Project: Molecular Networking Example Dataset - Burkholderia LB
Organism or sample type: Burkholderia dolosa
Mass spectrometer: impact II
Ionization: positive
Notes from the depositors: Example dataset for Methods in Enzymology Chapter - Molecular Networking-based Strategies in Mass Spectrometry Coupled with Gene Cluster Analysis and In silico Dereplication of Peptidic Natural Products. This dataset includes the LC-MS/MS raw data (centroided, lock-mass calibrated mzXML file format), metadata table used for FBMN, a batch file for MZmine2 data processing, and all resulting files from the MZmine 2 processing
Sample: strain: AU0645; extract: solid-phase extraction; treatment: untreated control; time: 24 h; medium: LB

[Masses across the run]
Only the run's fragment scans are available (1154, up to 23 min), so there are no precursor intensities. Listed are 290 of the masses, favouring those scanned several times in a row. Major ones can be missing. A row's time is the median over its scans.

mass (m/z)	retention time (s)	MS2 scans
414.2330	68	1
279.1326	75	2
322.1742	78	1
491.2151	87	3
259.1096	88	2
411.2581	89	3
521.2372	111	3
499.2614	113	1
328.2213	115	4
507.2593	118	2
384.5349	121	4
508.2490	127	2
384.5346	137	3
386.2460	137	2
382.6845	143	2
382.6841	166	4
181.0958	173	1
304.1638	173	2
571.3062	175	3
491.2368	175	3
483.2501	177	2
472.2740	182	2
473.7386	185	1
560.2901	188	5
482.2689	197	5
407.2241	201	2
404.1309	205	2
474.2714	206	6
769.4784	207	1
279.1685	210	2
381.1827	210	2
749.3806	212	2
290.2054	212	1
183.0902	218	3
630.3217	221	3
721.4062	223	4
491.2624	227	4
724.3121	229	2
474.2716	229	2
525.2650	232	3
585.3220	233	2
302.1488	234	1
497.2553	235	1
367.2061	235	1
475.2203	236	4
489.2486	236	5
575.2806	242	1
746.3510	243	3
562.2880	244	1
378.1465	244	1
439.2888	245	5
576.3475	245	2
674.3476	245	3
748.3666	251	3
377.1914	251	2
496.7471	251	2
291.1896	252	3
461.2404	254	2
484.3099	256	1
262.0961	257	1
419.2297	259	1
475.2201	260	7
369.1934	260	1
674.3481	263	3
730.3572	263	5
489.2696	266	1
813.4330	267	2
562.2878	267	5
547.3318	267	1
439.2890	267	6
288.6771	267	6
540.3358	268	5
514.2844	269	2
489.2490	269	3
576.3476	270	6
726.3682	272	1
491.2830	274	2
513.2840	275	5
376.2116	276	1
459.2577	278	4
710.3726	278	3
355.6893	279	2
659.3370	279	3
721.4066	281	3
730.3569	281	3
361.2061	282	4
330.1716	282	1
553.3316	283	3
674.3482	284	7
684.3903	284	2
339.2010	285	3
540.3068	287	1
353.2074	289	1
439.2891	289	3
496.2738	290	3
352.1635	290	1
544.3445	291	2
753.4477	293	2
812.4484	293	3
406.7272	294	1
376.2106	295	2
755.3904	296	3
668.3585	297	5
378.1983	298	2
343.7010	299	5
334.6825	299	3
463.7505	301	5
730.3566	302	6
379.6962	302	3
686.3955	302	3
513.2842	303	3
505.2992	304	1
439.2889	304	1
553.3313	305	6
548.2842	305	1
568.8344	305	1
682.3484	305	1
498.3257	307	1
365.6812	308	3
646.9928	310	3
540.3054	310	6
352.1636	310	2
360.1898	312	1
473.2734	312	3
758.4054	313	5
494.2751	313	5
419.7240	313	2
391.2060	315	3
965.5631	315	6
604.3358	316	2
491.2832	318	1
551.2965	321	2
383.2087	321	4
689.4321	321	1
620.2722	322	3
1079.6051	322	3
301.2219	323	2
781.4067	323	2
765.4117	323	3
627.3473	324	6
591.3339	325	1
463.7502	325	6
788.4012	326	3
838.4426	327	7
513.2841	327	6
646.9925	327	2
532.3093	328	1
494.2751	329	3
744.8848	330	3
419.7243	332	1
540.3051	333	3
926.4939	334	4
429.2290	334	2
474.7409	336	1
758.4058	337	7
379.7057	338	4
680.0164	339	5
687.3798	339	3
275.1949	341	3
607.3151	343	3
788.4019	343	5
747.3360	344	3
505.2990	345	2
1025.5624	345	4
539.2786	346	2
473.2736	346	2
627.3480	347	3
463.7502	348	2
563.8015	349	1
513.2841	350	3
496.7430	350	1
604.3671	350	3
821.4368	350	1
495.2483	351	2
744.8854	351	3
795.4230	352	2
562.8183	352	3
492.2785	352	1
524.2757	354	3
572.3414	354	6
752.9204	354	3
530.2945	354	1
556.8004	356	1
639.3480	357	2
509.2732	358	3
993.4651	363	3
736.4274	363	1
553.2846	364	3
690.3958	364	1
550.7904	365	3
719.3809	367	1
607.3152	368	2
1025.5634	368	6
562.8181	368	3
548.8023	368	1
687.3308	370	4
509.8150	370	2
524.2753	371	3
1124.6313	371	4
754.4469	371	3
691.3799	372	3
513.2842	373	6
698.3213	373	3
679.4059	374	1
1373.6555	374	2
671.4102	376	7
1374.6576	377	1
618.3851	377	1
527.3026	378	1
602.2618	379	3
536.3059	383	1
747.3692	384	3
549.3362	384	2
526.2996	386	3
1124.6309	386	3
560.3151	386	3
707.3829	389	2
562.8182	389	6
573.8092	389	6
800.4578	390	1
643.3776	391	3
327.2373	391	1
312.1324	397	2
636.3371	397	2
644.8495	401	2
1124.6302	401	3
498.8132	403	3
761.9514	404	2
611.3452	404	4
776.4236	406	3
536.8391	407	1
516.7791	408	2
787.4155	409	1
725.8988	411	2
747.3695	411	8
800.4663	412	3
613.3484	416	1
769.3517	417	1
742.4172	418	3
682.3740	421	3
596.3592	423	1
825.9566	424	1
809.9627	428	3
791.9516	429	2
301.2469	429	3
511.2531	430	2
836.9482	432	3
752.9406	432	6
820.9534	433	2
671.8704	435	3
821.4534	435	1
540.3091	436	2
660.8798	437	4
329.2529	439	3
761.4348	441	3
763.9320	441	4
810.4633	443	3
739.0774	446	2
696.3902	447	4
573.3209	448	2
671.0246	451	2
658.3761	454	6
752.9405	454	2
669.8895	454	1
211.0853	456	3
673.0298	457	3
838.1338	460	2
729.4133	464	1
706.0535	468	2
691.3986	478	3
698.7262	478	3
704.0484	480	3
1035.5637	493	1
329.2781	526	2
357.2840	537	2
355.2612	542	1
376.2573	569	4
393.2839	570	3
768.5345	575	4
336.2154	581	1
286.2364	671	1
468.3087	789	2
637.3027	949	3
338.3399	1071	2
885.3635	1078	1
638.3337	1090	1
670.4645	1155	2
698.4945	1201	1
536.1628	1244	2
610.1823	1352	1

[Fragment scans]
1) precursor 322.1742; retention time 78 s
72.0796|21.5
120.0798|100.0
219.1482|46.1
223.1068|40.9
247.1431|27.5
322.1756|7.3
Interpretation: [M+H]+ of C16H23N3O4; probably Val-Phe-Gly, CC(C)C(N)C(=O)NC(Cc1ccccc1)C(=O)NCC(=O)O or a near isomer. (p = 0.78). Likely class: Polypeptides.
Fragment ions: m/z 72.0796 C4H10N+; m/z 120.0798 C8H10N+; m/z 219.1482 C13H19N2O+ loss of C3H5NO3; m/z 223.1068 C11H15N2O3+ loss of C5H9NO; m/z 247.1431 C14H19N2O2+ loss of C2H5NO2; m/z 322.1756 C16H24N3O4+ (precursor)

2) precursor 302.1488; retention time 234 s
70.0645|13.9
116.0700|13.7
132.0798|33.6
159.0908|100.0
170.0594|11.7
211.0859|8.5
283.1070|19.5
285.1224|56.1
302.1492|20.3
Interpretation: [M+H]+ of C16H19N3O3; probably trp-pro, NC(Cc1c[nH]c2ccccc12)C(=O)N1CCCC1C(=O)O or a near isomer. (p = 0.83).
Fragment ions: m/z 70.0645 C4H8N+; m/z 116.0700 C5H10NO2+ loss of C11H10N2O; m/z 132.0798 C9H10N+ loss of C7H10N2O3; m/z 159.0908 C10H11N2+ loss of C6H9NO3; m/z 170.0594 C11H8NO+ loss of C5H12N2O2; m/z 211.0859 C13H11N2O+ loss of C3H9NO2; m/z 285.1224 C16H17N2O3+ loss of NH3; m/z 302.1492 C16H20N3O3+ (precursor)

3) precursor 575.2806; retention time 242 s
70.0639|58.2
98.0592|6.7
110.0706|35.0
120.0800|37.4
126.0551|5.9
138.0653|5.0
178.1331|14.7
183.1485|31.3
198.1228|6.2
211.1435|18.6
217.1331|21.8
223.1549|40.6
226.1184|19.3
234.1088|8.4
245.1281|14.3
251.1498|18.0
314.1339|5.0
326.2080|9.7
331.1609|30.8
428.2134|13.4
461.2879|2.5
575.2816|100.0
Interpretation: [M+H]+ of C27H38N6O8; probably NC(=O)CCC(NC(=O)C1CCCN1C(=O)C1CCCN1C(=O)C(N)Cc1ccccc1)C(=O)NC(CO)C(=O)O or a near isomer. (p = 0.74). Likely class: Polypeptides.
Fragment ions: m/z 70.0639 C4H8N+; m/z 98.0592 C5H8NO+; m/z 110.0706 C5H8N3+; m/z 120.0800 C8H10N+; m/z 126.0551 C6H8NO2+; m/z 138.0653 C6H8N3O+; m/z 178.1331 C10H16N3+; m/z 183.1485 C10H19N2O+; m/z 198.1228 C9H16N3O2+; m/z 211.1435 C11H19N2O2+; m/z 217.1331 C13H17N2O+; m/z 226.1184 C10H16N3O3+; m/z 234.1088 C8H16N3O5+; m/z 245.1281 C14H17N2O2+; m/z 314.1339 C13H20N3O6+; m/z 331.1609 C13H23N4O6+; m/z 461.2879 C23H37N6O4+ loss of C4H2O4; m/z 575.2816 C27H39N6O8+ (precursor)

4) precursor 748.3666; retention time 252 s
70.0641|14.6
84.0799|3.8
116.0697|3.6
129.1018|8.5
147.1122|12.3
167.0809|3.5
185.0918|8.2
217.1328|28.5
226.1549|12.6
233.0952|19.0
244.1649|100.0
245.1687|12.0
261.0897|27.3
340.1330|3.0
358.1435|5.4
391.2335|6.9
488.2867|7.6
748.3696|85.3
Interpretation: [M+H]+ of C35H53N7O9S; probably CSCCC(NC(=O)C(N)CCC(=O)O)C(=O)N1CCCC1C(=O)NC(Cc1ccccc1)C(=O)N1CCCC1C(=O)NC(CCCCN)C(=O)O or a near isomer. (p = 0.76).
Fragment ions: m/z 70.0641 C4H8N+; m/z 129.1018 C6H13N2O+; m/z 147.1122 C6H15N2O2+; m/z 185.0918 C8H13N2O3+; m/z 217.1328 C13H17N2O+; m/z 226.1549 C11H20N3O2+; m/z 244.1649 C11H22N3O3+; m/z 748.3696 C35H54N7O9S+ (precursor)

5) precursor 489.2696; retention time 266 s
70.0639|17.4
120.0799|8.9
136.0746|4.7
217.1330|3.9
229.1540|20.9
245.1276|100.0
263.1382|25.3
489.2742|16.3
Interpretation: [M+H]+ of C25H36N4O6; a weak lead is CC(C)CC(N)C(=O)N1CCCC1C(=O)NC(Cc1ccc(O)cc1)C(=O)N1CCCC1C(=O)O or something close to it. A better scan would help confirm this. (p = 0.51).
Chance of each structure for C25H36N4O6 [M+H]+: CC(C)CC(N)C(=O)N1CCCC1C(=O)NC(Cc1ccc(O)cc1)C(=O)N1CCCC1C(=O)O, p=0.10; not listed, p=0.90
Fragment ions: m/z 70.0639 C4H8N+; m/z 120.0799 C8H10N+; m/z 136.0746 C8H10NO+; m/z 229.1540 C11H21N2O3+; m/z 245.1276 C14H17N2O2+; m/z 263.1382 C14H19N2O3+; m/z 489.2742 C25H37N4O6+ (precursor)

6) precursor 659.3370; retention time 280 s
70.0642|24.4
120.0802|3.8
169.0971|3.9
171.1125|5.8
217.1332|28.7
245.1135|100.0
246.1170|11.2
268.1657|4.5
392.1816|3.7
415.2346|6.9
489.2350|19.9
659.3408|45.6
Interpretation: [M+H]+ of C32H46N6O9; probably CC(NC(=O)C(N)C(C)C)C(=O)N1CCCC1C(=O)NC(Cc1ccccc1)C(=O)N1CCCC1C(=O)NC(CCC(=O)O)C(=O)O or a near isomer. (p = 0.79).
Fragment ions: m/z 70.0642 C4H8N+; m/z 171.1125 C8H15N2O2+; m/z 217.1332 C13H17N2O+; m/z 268.1657 C13H22N3O3+; m/z 659.3408 C32H47N6O9+ (precursor)

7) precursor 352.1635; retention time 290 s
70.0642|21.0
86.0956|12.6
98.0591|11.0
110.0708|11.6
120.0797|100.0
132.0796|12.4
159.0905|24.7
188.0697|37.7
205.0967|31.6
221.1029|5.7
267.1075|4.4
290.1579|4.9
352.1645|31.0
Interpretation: [M+H]+ of C20H21N3O3. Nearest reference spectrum H-phe-trp-oh, NC(Cc1ccccc1)C(=O)NC(Cc1c[nH]c2ccccc12)C(=O)O; the fit is partial, so an isomer is as likely.
Fragment ions: m/z 70.0642 C4H8N+; m/z 86.0956 C5H12N+; m/z 110.0708 C5H8N3+; m/z 120.0797 C8H10N+; m/z 132.0796 C9H10N+; m/z 159.0905 C10H11N2+ loss of C10H11NO3; m/z 188.0697 C11H10NO2+ loss of C9H12N2O; m/z 205.0967 C11H13N2O2+ loss of C9H9NO; m/z 352.1645 C20H22N3O3+ (precursor)

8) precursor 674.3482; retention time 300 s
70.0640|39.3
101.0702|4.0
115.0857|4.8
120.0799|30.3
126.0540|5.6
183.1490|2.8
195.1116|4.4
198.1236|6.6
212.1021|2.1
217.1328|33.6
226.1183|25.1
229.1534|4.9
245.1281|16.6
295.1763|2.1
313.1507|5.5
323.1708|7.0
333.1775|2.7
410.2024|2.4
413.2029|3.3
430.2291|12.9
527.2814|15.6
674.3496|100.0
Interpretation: [M+H]+ of C32H47N7O9; probably CC(C)C(NC(=O)C(CO)NC(=O)C(CCC(N)=O)NC(=O)C1CCCN1C(=O)C1CCCN1C(=O)C(N)Cc1ccccc1)C(=O)O or a near isomer. (p = 0.76). Likely class: Polypeptides.
Fragment ions: m/z 70.0640 C4H8N+; m/z 101.0702 C4H9N2O+; m/z 115.0857 C5H11N2O+; m/z 120.0799 C8H10N+; m/z 126.0540 C6H8NO2+; m/z 183.1490 C10H19N2O+; m/z 195.1116 C10H15N2O2+; m/z 198.1236 C9H16N3O2+; m/z 212.1021 C9H14N3O3+; m/z 217.1328 C13H17N2O+; m/z 226.1183 C10H16N3O3+; m/z 229.1534 C11H21N2O3+; m/z 245.1281 C14H17N2O2+; m/z 674.3496 C32H48N7O9+ (precursor)

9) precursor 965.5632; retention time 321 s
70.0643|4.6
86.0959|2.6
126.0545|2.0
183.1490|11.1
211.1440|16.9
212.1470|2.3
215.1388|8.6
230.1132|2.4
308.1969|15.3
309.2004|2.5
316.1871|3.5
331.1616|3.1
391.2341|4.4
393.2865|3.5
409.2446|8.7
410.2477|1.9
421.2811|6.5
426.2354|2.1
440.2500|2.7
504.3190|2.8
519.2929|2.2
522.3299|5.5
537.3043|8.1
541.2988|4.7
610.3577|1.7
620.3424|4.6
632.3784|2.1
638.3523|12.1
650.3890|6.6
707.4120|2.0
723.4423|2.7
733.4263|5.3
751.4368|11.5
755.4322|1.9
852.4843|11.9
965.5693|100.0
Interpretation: [M+H]+ of C45H76N10O13; a weak lead is CCC(C)C(N)C(=O)N1CCCC1C(=O)N1CCCC1C(=O)NC(CC(C)C)C(=O)NC(C(=O)NC(CCC(N)=O)C(=O)NC(C(=O)N1CCCC1C(=O)NC(C(=O)O)C(C)C)C(C)O)C(C)O or something close to it. (p = 0.51). Likely class: Polypeptides.
Fragment ions: m/z 70.0643 C4H8N+; m/z 86.0959 C5H12N+; m/z 126.0545 C6H8NO2+; m/z 183.1490 C10H19N2O+; m/z 211.1440 C11H19N2O2+; m/z 215.1388 C10H19N2O3+; m/z 308.1969 C16H26N3O3+; m/z 965.5693 C45H77N10O13+ (precursor)

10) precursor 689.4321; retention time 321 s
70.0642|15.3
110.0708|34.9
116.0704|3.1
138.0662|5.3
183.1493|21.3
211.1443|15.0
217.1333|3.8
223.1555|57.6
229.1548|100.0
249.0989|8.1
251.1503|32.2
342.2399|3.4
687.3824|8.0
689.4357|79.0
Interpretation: [M+H]+ of C34H56N8O7; a weak lead is CC(C)CC(NC(=O)C1CCCN1C(=O)C(CC(C)C)NC(=O)C1CCCN1C(=O)C(CC(C)C)NC(=O)C(N)Cc1cnc[nH]1)C(=O)O or something close to it. (p = 0.51).
Chance of each structure for C34H56N8O7 [M+H]+: CC(C)CC(NC(=O)C1CCCN1C(=O)C(CC(C)C)NC(=O)C1CCCN1C(=O)C(CC(C)C)NC(=O)C(N)Cc1cnc[nH]1)C(=O)O, p=0.31; CC(C)CC(N)C(=O)NC(Cc1cnc[nH]1)C(=O)NC(CC(C)C)C(=O)N1CCCC1C(=O)NC(CC(C)C)C(=O)N1CCCC1C(=O)O, p=0.04; not listed, p=0.65
Fragment ions: m/z 70.0642 C4H8N+; m/z 110.0708 C5H8N3+; m/z 138.0662 C6H8N3O+; m/z 183.1493 C10H19N2O+; m/z 211.1443 C11H19N2O2+; m/z 229.1548 C11H21N2O3+; m/z 689.4357 C34H57N8O7+ (precursor)

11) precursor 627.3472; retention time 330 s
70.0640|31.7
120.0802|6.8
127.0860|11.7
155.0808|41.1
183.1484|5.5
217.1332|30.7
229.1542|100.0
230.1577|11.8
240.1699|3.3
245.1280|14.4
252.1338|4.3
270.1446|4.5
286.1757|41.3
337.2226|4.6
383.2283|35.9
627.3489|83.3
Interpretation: [M+H]+ of C32H46N6O7; probably Isoleucine, L-prolyl-phenylalanyl-prolylglycyl-prolyl-, CCC(C)C(NC(=O)C1CCCN1C(=O)CNC(=O)C1CCCN1C(=O)C(Cc1ccccc1)NC(=O)C1CCCN1)C(=O)O or a near isomer. (p = 0.71).
Fragment ions: m/z 70.0640 C4H8N+; m/z 120.0802 C8H10N+; m/z 127.0860 C6H11N2O+; m/z 155.0808 C7H11N2O2+; m/z 183.1484 C10H19N2O+; m/z 217.1332 C13H17N2O+; m/z 229.1542 C11H21N2O3+; m/z 245.1280 C14H17N2O2+; m/z 252.1338 C12H18N3O3+; m/z 270.1446 C12H20N3O4+; m/z 286.1757 C13H24N3O4+; m/z 627.3489 C32H47N6O7+ (precursor)

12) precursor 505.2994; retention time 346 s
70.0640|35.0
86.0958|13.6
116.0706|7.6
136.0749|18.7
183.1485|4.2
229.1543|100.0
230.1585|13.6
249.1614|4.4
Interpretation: [M+H]+ of C26H40N4O6; a weak lead is CCC(C)C(NC(=O)C1CCCN1C(=O)C(NC(=O)C(N)Cc1ccc(O)cc1)C(C)CC)C(=O)O or something close to it. (p = 0.53).
Fragment ions: m/z 70.0640 C4H8N+; m/z 86.0958 C5H12N+; m/z 116.0706 C5H10NO2+; m/z 136.0749 C8H10NO+; m/z 183.1485 C10H19N2O+; m/z 229.1543 C11H21N2O3+

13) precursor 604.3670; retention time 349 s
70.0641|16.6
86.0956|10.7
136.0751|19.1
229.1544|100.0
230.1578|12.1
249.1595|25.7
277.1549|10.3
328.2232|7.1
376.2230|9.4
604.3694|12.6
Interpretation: [M+H]+ of C31H49N5O7; a weak lead is CCC(C)C(NC(=O)C(N)Cc1ccc(O)cc1)C(=O)NC(C(=O)N1CCCC1C(=O)NC(CC(C)C)C(=O)O)C(C)C or something close to it. (p = 0.52). Likely class: Polypeptides.
Chance of each structure for C31H49N5O7 [M+H]+: CCC(C)C(NC(=O)C(N)Cc1ccc(O)cc1)C(=O)NC(C(=O)N1CCCC1C(=O)NC(CC(C)C)C(=O)O)C(C)C, p=0.10; not listed, p=0.90
Fragment ions: m/z 70.0641 C4H8N+; m/z 86.0956 C5H12N+; m/z 136.0751 C8H10NO+; m/z 229.1544 C11H21N2O3+; m/z 249.1595 C14H21N2O2+; m/z 277.1549 C15H21N2O3+; m/z 376.2230 C20H30N3O4+; m/z 604.3694 C31H50N5O7+ (precursor)

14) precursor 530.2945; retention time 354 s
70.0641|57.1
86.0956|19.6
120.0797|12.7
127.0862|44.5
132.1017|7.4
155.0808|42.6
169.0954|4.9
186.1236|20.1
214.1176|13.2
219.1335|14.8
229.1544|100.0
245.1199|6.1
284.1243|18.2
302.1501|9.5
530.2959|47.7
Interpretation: [M+H]+ of C27H39N5O6; a weak lead is CCC(C)C(NC(=O)C1CCCN1C(=O)C(Cc1ccccc1)NC(=O)C1CCCN1C(=O)CN)C(=O)O or something close to it. (p = 0.52). Likely class: Polypeptides.
Chance of each structure for C27H39N5O6 [M+H]+: CCC(C)C(NC(=O)C1CCCN1C(=O)C(Cc1ccccc1)NC(=O)C1CCCN1C(=O)CN)C(=O)O, p=0.41; CC(C)CC(NC(=O)C1CCCN1C(=O)C(Cc1ccccc1)NC(=O)C1CCCN1C(=O)CN)C(=O)O, p=0.18; not listed, p=0.41
Fragment ions: m/z 70.0641 C4H8N+; m/z 86.0956 C5H12N+; m/z 120.0797 C8H10N+; m/z 127.0862 C6H11N2O+; m/z 132.1017 C6H14NO2+; m/z 155.0808 C7H11N2O2+; m/z 186.1236 C8H16N3O2+; m/z 214.1176 C9H16N3O3+; m/z 219.1335 C9H19N2O4+; m/z 229.1544 C11H21N2O3+; m/z 284.1243 C12H18N3O5+; m/z 302.1501 C16H20N3O3+; m/z 530.2959 C27H40N5O6+ (precursor)

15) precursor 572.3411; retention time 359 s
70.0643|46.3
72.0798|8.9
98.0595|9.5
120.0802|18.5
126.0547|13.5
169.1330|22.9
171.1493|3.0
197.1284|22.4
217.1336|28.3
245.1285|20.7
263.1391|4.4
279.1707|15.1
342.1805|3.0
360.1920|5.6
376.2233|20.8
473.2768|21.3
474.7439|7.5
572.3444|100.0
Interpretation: [M+H]+ of C30H45N5O6; a weak lead is CC(C)CC(NC(=O)C(Cc1ccccc1)NC(=O)C1CCCN1C(=O)C1CCCN1C(=O)C(N)C(C)C)C(=O)O or something close to it. (p = 0.61).
Fragment ions: m/z 70.0643 C4H8N+; m/z 72.0798 C4H10N+; m/z 98.0595 C5H8NO+; m/z 120.0802 C8H10N+; m/z 126.0547 C6H8NO2+; m/z 169.1330 C9H17N2O+; m/z 171.1493 C9H19N2O+; m/z 197.1284 C10H17N2O2+; m/z 217.1336 C13H17N2O+; m/z 245.1285 C14H17N2O2+; m/z 263.1391 C14H19N2O3+; m/z 342.1805 C19H24N3O3+; m/z 360.1920 C19H26N3O4+; m/z 473.2768 C25H37N4O5+ loss of C5H9NO; m/z 572.3444 C30H46N5O6+ (precursor)

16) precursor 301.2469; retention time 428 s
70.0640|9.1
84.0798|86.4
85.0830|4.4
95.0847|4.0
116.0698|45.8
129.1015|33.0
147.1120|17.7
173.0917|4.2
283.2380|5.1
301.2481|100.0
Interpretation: [M+H]+ of C16H32N2O3; probably Lys-C10:0, CCCCCCCCCC(=O)NC(CCCCN)C(=O)O or a near isomer. (p = 0.71).
Chance of each structure for C16H32N2O3 [M+H]+: Lys-C10:0, CCCCCCCCCC(=O)NC(CCCCN)C(=O)O, p=0.49; not listed, p=0.51
Fragment ions: m/z 70.0640 C4H8N+; m/z 84.0798 C5H10N+; m/z 95.0847 C7H11+; m/z 116.0698 C5H10NO2+ loss of C11H23NO; m/z 129.1015 C6H13N2O+ loss of C10H20O2; m/z 147.1120 C6H15N2O2+ loss of C10H18O; m/z 173.0917 C7H13N2O3+ loss of C9H20; m/z 283.2380 C16H31N2O2+ loss of H2O; m/z 301.2481 C16H33N2O3+ (precursor)

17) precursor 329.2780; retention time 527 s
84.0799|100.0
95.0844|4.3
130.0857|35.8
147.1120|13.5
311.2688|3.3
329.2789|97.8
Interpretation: [M+H]+ of C18H36N2O3; a weak lead is Lauroyl Lysine, CCCCCCCCCCCC(=O)NCCCCC(N)C(=O)O or something close to it. (p = 0.64). Likely class: Carboxylic acids and derivatives.
Fragment ions: m/z 84.0799 C5H10N+; m/z 95.0844 C7H11+; m/z 130.0857 C6H12NO2+ loss of C12H25NO; m/z 147.1120 C6H15N2O2+ loss of C12H22O; m/z 329.2789 C18H37N2O3+ (precursor)

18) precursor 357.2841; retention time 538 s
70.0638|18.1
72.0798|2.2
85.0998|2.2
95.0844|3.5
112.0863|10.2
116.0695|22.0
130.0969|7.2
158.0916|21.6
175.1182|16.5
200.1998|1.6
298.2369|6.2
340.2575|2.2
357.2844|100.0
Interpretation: [M+H]+ of C18H36N4O3. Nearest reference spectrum Arg-C12:0, CCCCCCCCCCCC(=O)NC(CCCN=C(N)N)C(=O)O; the fit is partial, so an isomer is as likely. Chain, branch and double-bond positions are not determined.
Fragment ions: m/z 70.0638 C4H8N+; m/z 72.0798 C4H10N+; m/z 85.0998 C6H13+; m/z 95.0844 C7H11+; m/z 112.0863 C5H10N3+; m/z 116.0695 C5H10NO2+; m/z 130.0969 C5H12N3O+; m/z 158.0916 C6H12N3O2+ loss of C12H25NO; m/z 175.1182 C6H15N4O2+ loss of C12H22O; m/z 200.1998 C12H26NO+ loss of C6H11N3O2; m/z 298.2369 C17H32NO3+ loss of CH5N3; m/z 340.2575 C18H34N3O3+ loss of NH3; m/z 357.2844 C18H37N4O3+ (precursor)

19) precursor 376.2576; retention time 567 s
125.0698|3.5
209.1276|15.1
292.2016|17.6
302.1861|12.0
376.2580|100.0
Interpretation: [M+H]+ of C21H33N3O3, probably CC(C)(C)C(=O)Nc1cc(NC(=O)C(C)(C)C)cc(NC(=O)C(C)(C)C)c1. (p = 0.72). Likely class: Benzene and substituted derivatives.
Chance of each structure for C21H33N3O3 [M+H]+: CC(C)(C)C(=O)Nc1cc(NC(=O)C(C)(C)C)cc(NC(=O)C(C)(C)C)c1, p=0.72; not listed, p=0.28
Fragment ions: m/z 125.0698 C6H9N2O+; m/z 209.1276 C11H17N2O2+ loss of C10H17NO; m/z 292.2016 C16H26N3O2+ from *Nc1cc(NC(=O)C(C)(C)C)cc(NC(=O)C(C)(C)C)c1; m/z 302.1861 C17H24N3O2+ loss of C4H10O; m/z 376.2580 C21H34N3O3+ (precursor)

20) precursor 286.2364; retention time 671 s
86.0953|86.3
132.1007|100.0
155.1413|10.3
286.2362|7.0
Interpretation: [M+H]+ of C16H31NO3; a weak lead is 2-(decanoylamino)hexanoic acid, CCCCCCCCCC(=O)NC(CCCC)C(=O)O or something close to it. (p = 0.51).
Fragment ions: m/z 86.0953 C5H12N+; m/z 132.1007 C6H14NO2+ loss of C10H18O; m/z 155.1413 C10H19O+ loss of C6H13NO2; m/z 286.2362 C16H32NO3+ (precursor)

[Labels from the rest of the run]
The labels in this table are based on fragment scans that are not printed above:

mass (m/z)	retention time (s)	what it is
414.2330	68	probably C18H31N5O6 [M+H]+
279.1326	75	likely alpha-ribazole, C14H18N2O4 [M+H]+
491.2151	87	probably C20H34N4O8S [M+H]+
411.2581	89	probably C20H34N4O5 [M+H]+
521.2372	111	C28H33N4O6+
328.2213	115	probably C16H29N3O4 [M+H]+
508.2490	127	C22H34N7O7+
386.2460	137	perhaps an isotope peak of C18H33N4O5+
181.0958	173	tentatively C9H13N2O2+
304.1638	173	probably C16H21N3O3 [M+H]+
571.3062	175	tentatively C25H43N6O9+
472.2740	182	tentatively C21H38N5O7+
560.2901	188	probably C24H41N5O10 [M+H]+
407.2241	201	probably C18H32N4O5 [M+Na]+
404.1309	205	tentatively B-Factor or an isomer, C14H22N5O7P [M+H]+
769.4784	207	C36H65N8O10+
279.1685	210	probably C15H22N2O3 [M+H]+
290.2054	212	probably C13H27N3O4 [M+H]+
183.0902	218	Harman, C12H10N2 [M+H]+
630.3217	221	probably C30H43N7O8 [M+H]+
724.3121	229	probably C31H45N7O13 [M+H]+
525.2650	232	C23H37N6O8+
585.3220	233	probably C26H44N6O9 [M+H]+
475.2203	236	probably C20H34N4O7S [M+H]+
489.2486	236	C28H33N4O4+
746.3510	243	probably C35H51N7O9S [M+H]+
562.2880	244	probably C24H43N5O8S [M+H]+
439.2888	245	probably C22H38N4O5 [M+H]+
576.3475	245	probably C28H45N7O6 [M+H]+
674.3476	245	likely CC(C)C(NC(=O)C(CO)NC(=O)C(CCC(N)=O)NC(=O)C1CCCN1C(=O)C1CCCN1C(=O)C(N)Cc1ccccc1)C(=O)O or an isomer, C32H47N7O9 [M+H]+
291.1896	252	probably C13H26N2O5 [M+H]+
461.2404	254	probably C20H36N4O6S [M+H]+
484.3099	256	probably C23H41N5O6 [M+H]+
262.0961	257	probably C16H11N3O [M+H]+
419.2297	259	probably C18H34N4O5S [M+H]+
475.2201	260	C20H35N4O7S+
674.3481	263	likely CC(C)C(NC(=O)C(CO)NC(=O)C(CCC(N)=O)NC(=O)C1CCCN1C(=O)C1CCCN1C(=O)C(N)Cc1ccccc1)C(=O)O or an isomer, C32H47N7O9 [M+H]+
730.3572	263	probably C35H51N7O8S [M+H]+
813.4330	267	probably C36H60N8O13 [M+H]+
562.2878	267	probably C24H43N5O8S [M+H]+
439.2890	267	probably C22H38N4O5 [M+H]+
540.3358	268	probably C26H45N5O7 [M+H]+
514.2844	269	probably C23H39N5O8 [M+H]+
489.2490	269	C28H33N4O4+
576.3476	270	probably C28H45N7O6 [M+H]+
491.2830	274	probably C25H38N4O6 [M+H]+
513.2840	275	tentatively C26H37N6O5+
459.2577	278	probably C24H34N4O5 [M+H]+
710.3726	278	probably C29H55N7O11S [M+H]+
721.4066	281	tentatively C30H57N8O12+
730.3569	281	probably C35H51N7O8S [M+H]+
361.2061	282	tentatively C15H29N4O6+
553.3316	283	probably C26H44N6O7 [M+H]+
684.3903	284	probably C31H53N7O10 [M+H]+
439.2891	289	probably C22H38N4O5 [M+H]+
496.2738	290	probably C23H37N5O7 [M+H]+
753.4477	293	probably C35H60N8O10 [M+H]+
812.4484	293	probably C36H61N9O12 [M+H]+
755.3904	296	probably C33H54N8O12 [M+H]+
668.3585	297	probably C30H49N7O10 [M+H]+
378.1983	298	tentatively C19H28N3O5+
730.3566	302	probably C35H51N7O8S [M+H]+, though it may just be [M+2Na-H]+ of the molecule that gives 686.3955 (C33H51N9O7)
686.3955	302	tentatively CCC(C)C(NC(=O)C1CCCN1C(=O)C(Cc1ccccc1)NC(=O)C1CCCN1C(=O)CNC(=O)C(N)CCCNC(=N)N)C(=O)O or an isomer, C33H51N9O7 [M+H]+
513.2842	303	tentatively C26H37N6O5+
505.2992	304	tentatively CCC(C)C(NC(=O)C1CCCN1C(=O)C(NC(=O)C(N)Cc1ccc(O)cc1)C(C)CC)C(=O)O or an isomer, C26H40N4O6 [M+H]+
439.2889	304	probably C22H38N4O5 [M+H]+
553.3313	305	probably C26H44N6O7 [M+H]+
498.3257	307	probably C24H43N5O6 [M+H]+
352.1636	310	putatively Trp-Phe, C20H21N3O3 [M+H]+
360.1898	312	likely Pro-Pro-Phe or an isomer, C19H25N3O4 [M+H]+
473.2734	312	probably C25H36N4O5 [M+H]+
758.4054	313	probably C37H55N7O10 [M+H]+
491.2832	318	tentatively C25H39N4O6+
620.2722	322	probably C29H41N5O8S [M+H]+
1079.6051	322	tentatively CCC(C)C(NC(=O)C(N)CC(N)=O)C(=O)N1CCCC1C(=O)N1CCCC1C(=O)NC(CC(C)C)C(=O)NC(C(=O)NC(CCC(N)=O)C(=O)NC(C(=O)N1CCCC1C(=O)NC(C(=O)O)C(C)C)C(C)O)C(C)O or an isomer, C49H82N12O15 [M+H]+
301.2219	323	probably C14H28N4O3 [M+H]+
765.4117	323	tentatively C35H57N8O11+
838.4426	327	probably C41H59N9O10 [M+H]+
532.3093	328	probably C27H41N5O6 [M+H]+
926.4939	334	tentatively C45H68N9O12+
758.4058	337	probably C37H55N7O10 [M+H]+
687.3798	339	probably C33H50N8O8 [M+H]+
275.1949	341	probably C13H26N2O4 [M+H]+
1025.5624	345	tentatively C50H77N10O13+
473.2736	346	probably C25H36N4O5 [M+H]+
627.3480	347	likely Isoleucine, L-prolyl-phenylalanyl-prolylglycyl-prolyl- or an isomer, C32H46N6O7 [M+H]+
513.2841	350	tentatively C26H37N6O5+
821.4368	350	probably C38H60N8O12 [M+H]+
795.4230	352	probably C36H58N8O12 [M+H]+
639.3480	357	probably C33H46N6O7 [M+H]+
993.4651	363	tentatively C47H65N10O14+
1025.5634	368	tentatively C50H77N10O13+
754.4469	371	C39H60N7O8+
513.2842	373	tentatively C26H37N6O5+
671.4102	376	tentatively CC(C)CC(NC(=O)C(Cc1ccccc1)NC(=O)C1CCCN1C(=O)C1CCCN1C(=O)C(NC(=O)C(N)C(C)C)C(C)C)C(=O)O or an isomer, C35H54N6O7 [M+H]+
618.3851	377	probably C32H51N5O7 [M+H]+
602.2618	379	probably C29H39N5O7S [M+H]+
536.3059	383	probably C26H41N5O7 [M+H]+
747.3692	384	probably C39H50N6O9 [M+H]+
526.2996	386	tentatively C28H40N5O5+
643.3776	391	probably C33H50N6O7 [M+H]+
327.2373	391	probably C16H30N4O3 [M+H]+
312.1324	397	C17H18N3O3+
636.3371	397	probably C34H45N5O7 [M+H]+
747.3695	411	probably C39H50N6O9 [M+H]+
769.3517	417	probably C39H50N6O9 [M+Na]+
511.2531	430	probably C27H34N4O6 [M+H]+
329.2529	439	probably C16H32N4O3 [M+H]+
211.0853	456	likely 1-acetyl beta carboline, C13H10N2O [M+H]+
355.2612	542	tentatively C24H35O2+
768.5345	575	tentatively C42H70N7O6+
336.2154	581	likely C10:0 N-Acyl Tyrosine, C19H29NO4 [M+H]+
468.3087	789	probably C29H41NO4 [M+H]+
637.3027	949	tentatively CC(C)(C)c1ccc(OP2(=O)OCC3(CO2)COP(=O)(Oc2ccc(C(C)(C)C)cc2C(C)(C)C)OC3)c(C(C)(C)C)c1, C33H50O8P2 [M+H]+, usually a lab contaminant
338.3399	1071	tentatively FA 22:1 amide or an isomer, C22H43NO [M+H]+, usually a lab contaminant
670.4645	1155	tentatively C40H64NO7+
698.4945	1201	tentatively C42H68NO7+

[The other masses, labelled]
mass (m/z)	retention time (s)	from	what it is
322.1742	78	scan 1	likely Val-Phe-Gly or an isomer, C16H23N3O4 [M+H]+
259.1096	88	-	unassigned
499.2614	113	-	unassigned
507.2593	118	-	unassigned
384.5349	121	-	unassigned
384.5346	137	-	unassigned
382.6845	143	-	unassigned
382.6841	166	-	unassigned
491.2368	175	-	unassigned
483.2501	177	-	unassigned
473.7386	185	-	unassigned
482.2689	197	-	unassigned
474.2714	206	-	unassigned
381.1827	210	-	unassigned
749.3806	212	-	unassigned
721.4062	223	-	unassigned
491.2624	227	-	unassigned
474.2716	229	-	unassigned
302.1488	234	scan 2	likely trp-pro or an isomer, C16H19N3O3 [M+H]+
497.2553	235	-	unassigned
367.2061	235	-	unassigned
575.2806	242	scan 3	likely NC(=O)CCC(NC(=O)C1CCCN1C(=O)C1CCCN1C(=O)C(N)Cc1ccccc1)C(=O)NC(CO)C(=O)O or an isomer, C27H38N6O8 [M+H]+
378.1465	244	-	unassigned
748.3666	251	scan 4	likely CSCCC(NC(=O)C(N)CCC(=O)O)C(=O)N1CCCC1C(=O)NC(Cc1ccccc1)C(=O)N1CCCC1C(=O)NC(CCCCN)C(=O)O or an isomer, C35H53N7O9S [M+H]+
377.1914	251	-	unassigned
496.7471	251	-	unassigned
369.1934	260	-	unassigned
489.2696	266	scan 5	tentatively CC(C)CC(N)C(=O)N1CCCC1C(=O)NC(Cc1ccc(O)cc1)C(=O)N1CCCC1C(=O)O or an isomer, C25H36N4O6 [M+H]+
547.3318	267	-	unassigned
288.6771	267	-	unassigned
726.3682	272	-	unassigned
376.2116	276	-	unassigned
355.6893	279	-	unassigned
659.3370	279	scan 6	likely CC(NC(=O)C(N)C(C)C)C(=O)N1CCCC1C(=O)NC(Cc1ccccc1)C(=O)N1CCCC1C(=O)NC(CCC(=O)O)C(=O)O or an isomer, C32H46N6O9 [M+H]+
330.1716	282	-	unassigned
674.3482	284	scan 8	likely CC(C)C(NC(=O)C(CO)NC(=O)C(CCC(N)=O)NC(=O)C1CCCN1C(=O)C1CCCN1C(=O)C(N)Cc1ccccc1)C(=O)O or an isomer, C32H47N7O9 [M+H]+
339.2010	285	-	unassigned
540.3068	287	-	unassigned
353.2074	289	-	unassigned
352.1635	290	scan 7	tentatively H-phe-trp-oh or an isomer, C20H21N3O3 [M+H]+
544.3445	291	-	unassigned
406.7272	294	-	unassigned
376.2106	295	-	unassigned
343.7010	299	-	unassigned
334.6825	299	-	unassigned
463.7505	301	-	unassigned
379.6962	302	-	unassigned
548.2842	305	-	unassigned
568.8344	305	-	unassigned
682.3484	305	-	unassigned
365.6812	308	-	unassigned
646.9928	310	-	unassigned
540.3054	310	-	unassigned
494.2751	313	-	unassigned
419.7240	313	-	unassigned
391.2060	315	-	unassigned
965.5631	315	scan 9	tentatively CCC(C)C(N)C(=O)N1CCCC1C(=O)N1CCCC1C(=O)NC(CC(C)C)C(=O)NC(C(=O)NC(CCC(N)=O)C(=O)NC(C(=O)N1CCCC1C(=O)NC(C(=O)O)C(C)C)C(C)O)C(C)O or an isomer, C45H76N10O13 [M+H]+
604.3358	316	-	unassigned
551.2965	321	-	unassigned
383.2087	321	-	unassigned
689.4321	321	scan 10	tentatively CC(C)CC(NC(=O)C1CCCN1C(=O)C(CC(C)C)NC(=O)C1CCCN1C(=O)C(CC(C)C)NC(=O)C(N)Cc1cnc[nH]1)C(=O)O or an isomer, C34H56N8O7 [M+H]+
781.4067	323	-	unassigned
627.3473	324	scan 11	likely Isoleucine, L-prolyl-phenylalanyl-prolylglycyl-prolyl- or an isomer, C32H46N6O7 [M+H]+
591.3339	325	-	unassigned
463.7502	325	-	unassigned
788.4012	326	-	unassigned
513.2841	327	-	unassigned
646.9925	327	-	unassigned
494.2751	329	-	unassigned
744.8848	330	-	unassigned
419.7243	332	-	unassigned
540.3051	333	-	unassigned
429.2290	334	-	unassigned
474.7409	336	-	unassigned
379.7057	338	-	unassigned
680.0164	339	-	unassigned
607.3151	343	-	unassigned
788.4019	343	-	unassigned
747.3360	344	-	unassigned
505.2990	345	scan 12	tentatively CCC(C)C(NC(=O)C1CCCN1C(=O)C(NC(=O)C(N)Cc1ccc(O)cc1)C(C)CC)C(=O)O or an isomer, C26H40N4O6 [M+H]+
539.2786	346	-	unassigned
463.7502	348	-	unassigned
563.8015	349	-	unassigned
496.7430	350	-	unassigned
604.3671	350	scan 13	tentatively CCC(C)C(NC(=O)C(N)Cc1ccc(O)cc1)C(=O)NC(C(=O)N1CCCC1C(=O)NC(CC(C)C)C(=O)O)C(C)C or an isomer, C31H49N5O7 [M+H]+
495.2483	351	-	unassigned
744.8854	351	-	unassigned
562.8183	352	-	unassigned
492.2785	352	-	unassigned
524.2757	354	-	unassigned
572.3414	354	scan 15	tentatively CC(C)CC(NC(=O)C(Cc1ccccc1)NC(=O)C1CCCN1C(=O)C1CCCN1C(=O)C(N)C(C)C)C(=O)O or an isomer, C30H45N5O6 [M+H]+
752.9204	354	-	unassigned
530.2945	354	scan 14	tentatively CCC(C)C(NC(=O)C1CCCN1C(=O)C(Cc1ccccc1)NC(=O)C1CCCN1C(=O)CN)C(=O)O or an isomer, C27H39N5O6 [M+H]+
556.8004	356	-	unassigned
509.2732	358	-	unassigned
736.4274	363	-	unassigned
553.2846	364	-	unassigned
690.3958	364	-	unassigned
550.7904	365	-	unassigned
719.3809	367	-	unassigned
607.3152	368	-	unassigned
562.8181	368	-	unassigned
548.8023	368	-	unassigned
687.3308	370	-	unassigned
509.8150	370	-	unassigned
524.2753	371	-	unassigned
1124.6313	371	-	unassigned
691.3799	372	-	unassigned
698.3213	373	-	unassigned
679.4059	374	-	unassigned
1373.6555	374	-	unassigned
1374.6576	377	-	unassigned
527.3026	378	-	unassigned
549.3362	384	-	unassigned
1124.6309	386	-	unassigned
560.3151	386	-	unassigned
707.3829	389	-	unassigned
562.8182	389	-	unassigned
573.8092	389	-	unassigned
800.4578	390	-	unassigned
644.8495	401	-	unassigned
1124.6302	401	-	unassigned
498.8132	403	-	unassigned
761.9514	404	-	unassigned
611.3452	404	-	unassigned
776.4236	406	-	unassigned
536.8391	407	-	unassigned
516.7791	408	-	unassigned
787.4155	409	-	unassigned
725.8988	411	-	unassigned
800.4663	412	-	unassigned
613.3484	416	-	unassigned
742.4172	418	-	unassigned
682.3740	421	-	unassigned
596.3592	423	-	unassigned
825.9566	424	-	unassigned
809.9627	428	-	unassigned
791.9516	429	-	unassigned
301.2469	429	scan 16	likely Lys-C10:0 or an isomer, C16H32N2O3 [M+H]+
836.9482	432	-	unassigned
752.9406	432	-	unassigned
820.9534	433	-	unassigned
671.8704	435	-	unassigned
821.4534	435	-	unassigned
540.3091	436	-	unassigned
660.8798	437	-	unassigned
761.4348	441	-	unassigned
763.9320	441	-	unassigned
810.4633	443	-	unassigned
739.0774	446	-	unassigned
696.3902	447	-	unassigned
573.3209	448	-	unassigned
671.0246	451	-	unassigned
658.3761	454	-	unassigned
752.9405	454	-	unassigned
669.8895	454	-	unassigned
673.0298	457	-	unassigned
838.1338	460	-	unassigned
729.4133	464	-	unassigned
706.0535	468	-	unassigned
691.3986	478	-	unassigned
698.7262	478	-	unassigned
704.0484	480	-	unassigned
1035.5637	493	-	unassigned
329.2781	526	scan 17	tentatively Lauroyl Lysine or an isomer, C18H36N2O3 [M+H]+
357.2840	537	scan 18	tentatively Arg-C12:0 or an isomer, C18H36N4O3 [M+H]+
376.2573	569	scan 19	likely CC(C)(C)C(=O)Nc1cc(NC(=O)C(C)(C)C)cc(NC(=O)C(C)(C)C)c1, C21H33N3O3 [M+H]+, usually a lab contaminant
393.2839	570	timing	probably [M+NH4]+ of the molecule that gives 376.2573 (C21H33N3O3), usually a lab contaminant
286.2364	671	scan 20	tentatively 2-(decanoylamino)hexanoic acid or an isomer, C16H31NO3 [M+H]+
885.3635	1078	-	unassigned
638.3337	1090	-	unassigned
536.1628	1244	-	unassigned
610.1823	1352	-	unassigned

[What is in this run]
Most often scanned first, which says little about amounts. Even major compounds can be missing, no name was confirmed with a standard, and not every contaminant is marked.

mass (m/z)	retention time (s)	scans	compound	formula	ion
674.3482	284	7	likely CC(C)C(NC(=O)C(CO)NC(=O)C(CCC(N)=O)NC(=O)C1CCCN1C(=O)C1CCCN1C(=O)C(N)Cc1ccccc1)C(=O)O or an isomer	C32H47N7O9	[M+H]+
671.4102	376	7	tentatively CC(C)CC(NC(=O)C(Cc1ccccc1)NC(=O)C1CCCN1C(=O)C1CCCN1C(=O)C(NC(=O)C(N)C(C)C)C(C)C)C(=O)O or an isomer	C35H54N6O7	[M+H]+
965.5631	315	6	tentatively CCC(C)C(N)C(=O)N1CCCC1C(=O)N1CCCC1C(=O)NC(CC(C)C)C(=O)NC(C(=O)NC(CCC(N)=O)C(=O)NC(C(=O)N1CCCC1C(=O)NC(C(=O)O)C(C)C)C(C)O)C(C)O or an isomer	C45H76N10O13	[M+H]+
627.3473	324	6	likely Isoleucine, L-prolyl-phenylalanyl-prolylglycyl-prolyl- or an isomer	C32H46N6O7	[M+H]+
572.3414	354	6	tentatively CC(C)CC(NC(=O)C(Cc1ccccc1)NC(=O)C1CCCN1C(=O)C1CCCN1C(=O)C(N)C(C)C)C(=O)O or an isomer	C30H45N5O6	[M+H]+
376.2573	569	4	likely CC(C)(C)C(=O)Nc1cc(NC(=O)C(C)(C)C)cc(NC(=O)C(C)(C)C)c1, usually a lab contaminant	C21H33N3O3	[M+H]+
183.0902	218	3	Harman	C12H10N2	[M+H]+
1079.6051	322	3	tentatively CCC(C)C(NC(=O)C(N)CC(N)=O)C(=O)N1CCCC1C(=O)N1CCCC1C(=O)NC(CC(C)C)C(=O)NC(C(=O)NC(CCC(N)=O)C(=O)NC(C(=O)N1CCCC1C(=O)NC(C(=O)O)C(C)C)C(C)O)C(C)O or an isomer	C49H82N12O15	[M+H]+
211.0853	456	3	likely 1-acetyl beta carboline	C13H10N2O	[M+H]+
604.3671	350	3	tentatively CCC(C)C(NC(=O)C(N)Cc1ccc(O)cc1)C(=O)NC(C(=O)N1CCCC1C(=O)NC(CC(C)C)C(=O)O)C(C)C or an isomer	C31H49N5O7	[M+H]+
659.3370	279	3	likely CC(NC(=O)C(N)C(C)C)C(=O)N1CCCC1C(=O)NC(Cc1ccccc1)C(=O)N1CCCC1C(=O)NC(CCC(=O)O)C(=O)O or an isomer	C32H46N6O9	[M+H]+
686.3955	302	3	tentatively CCC(C)C(NC(=O)C1CCCN1C(=O)C(Cc1ccccc1)NC(=O)C1CCCN1C(=O)CNC(=O)C(N)CCCNC(=N)N)C(=O)O or an isomer	C33H51N9O7	[M+H]+
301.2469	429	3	likely Lys-C10:0 or an isomer	C16H32N2O3	[M+H]+
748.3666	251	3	likely CSCCC(NC(=O)C(N)CCC(=O)O)C(=O)N1CCCC1C(=O)NC(Cc1ccccc1)C(=O)N1CCCC1C(=O)NC(CCCCN)C(=O)O or an isomer	C35H53N7O9S	[M+H]+
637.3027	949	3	tentatively CC(C)(C)c1ccc(OP2(=O)OCC3(CO2)COP(=O)(Oc2ccc(C(C)(C)C)cc2C(C)(C)C)OC3)c(C(C)(C)C)c1, usually a lab contaminant	C33H50O8P2	[M+H]+
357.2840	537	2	tentatively Arg-C12:0 or an isomer	C18H36N4O3	[M+H]+
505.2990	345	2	tentatively CCC(C)C(NC(=O)C1CCCN1C(=O)C(NC(=O)C(N)Cc1ccc(O)cc1)C(C)CC)C(=O)O or an isomer	C26H40N4O6	[M+H]+
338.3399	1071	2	tentatively FA 22:1 amide or an isomer, usually a lab contaminant	C22H43NO	[M+H]+
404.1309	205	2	tentatively B-Factor or an isomer	C14H22N5O7P	[M+H]+
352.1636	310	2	putatively Trp-Phe	C20H21N3O3	[M+H]+
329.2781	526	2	tentatively Lauroyl Lysine or an isomer	C18H36N2O3	[M+H]+
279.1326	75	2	likely alpha-ribazole	C14H18N2O4	[M+H]+
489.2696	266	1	tentatively CC(C)CC(N)C(=O)N1CCCC1C(=O)NC(Cc1ccc(O)cc1)C(=O)N1CCCC1C(=O)O or an isomer	C25H36N4O6	[M+H]+
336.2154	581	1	likely C10:0 N-Acyl Tyrosine	C19H29NO4	[M+H]+
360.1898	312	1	likely Pro-Pro-Phe or an isomer	C19H25N3O4	[M+H]+
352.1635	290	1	tentatively H-phe-trp-oh or an isomer	C20H21N3O3	[M+H]+
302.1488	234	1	likely trp-pro or an isomer	C16H19N3O3	[M+H]+
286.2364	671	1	tentatively 2-(decanoylamino)hexanoic acid or an isomer	C16H31NO3	[M+H]+
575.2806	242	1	likely NC(=O)CCC(NC(=O)C1CCCN1C(=O)C1CCCN1C(=O)C(N)Cc1ccccc1)C(=O)NC(CO)C(=O)O or an isomer	C27H38N6O8	[M+H]+
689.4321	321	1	tentatively CC(C)CC(NC(=O)C1CCCN1C(=O)C(CC(C)C)NC(=O)C1CCCN1C(=O)C(CC(C)C)NC(=O)C(N)Cc1cnc[nH]1)C(=O)O or an isomer	C34H56N8O7	[M+H]+
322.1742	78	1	likely Val-Phe-Gly or an isomer	C16H23N3O4	[M+H]+
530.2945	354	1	tentatively CCC(C)C(NC(=O)C1CCCN1C(=O)C(Cc1ccccc1)NC(=O)C1CCCN1C(=O)CN)C(=O)O or an isomer	C27H39N5O6	[M+H]+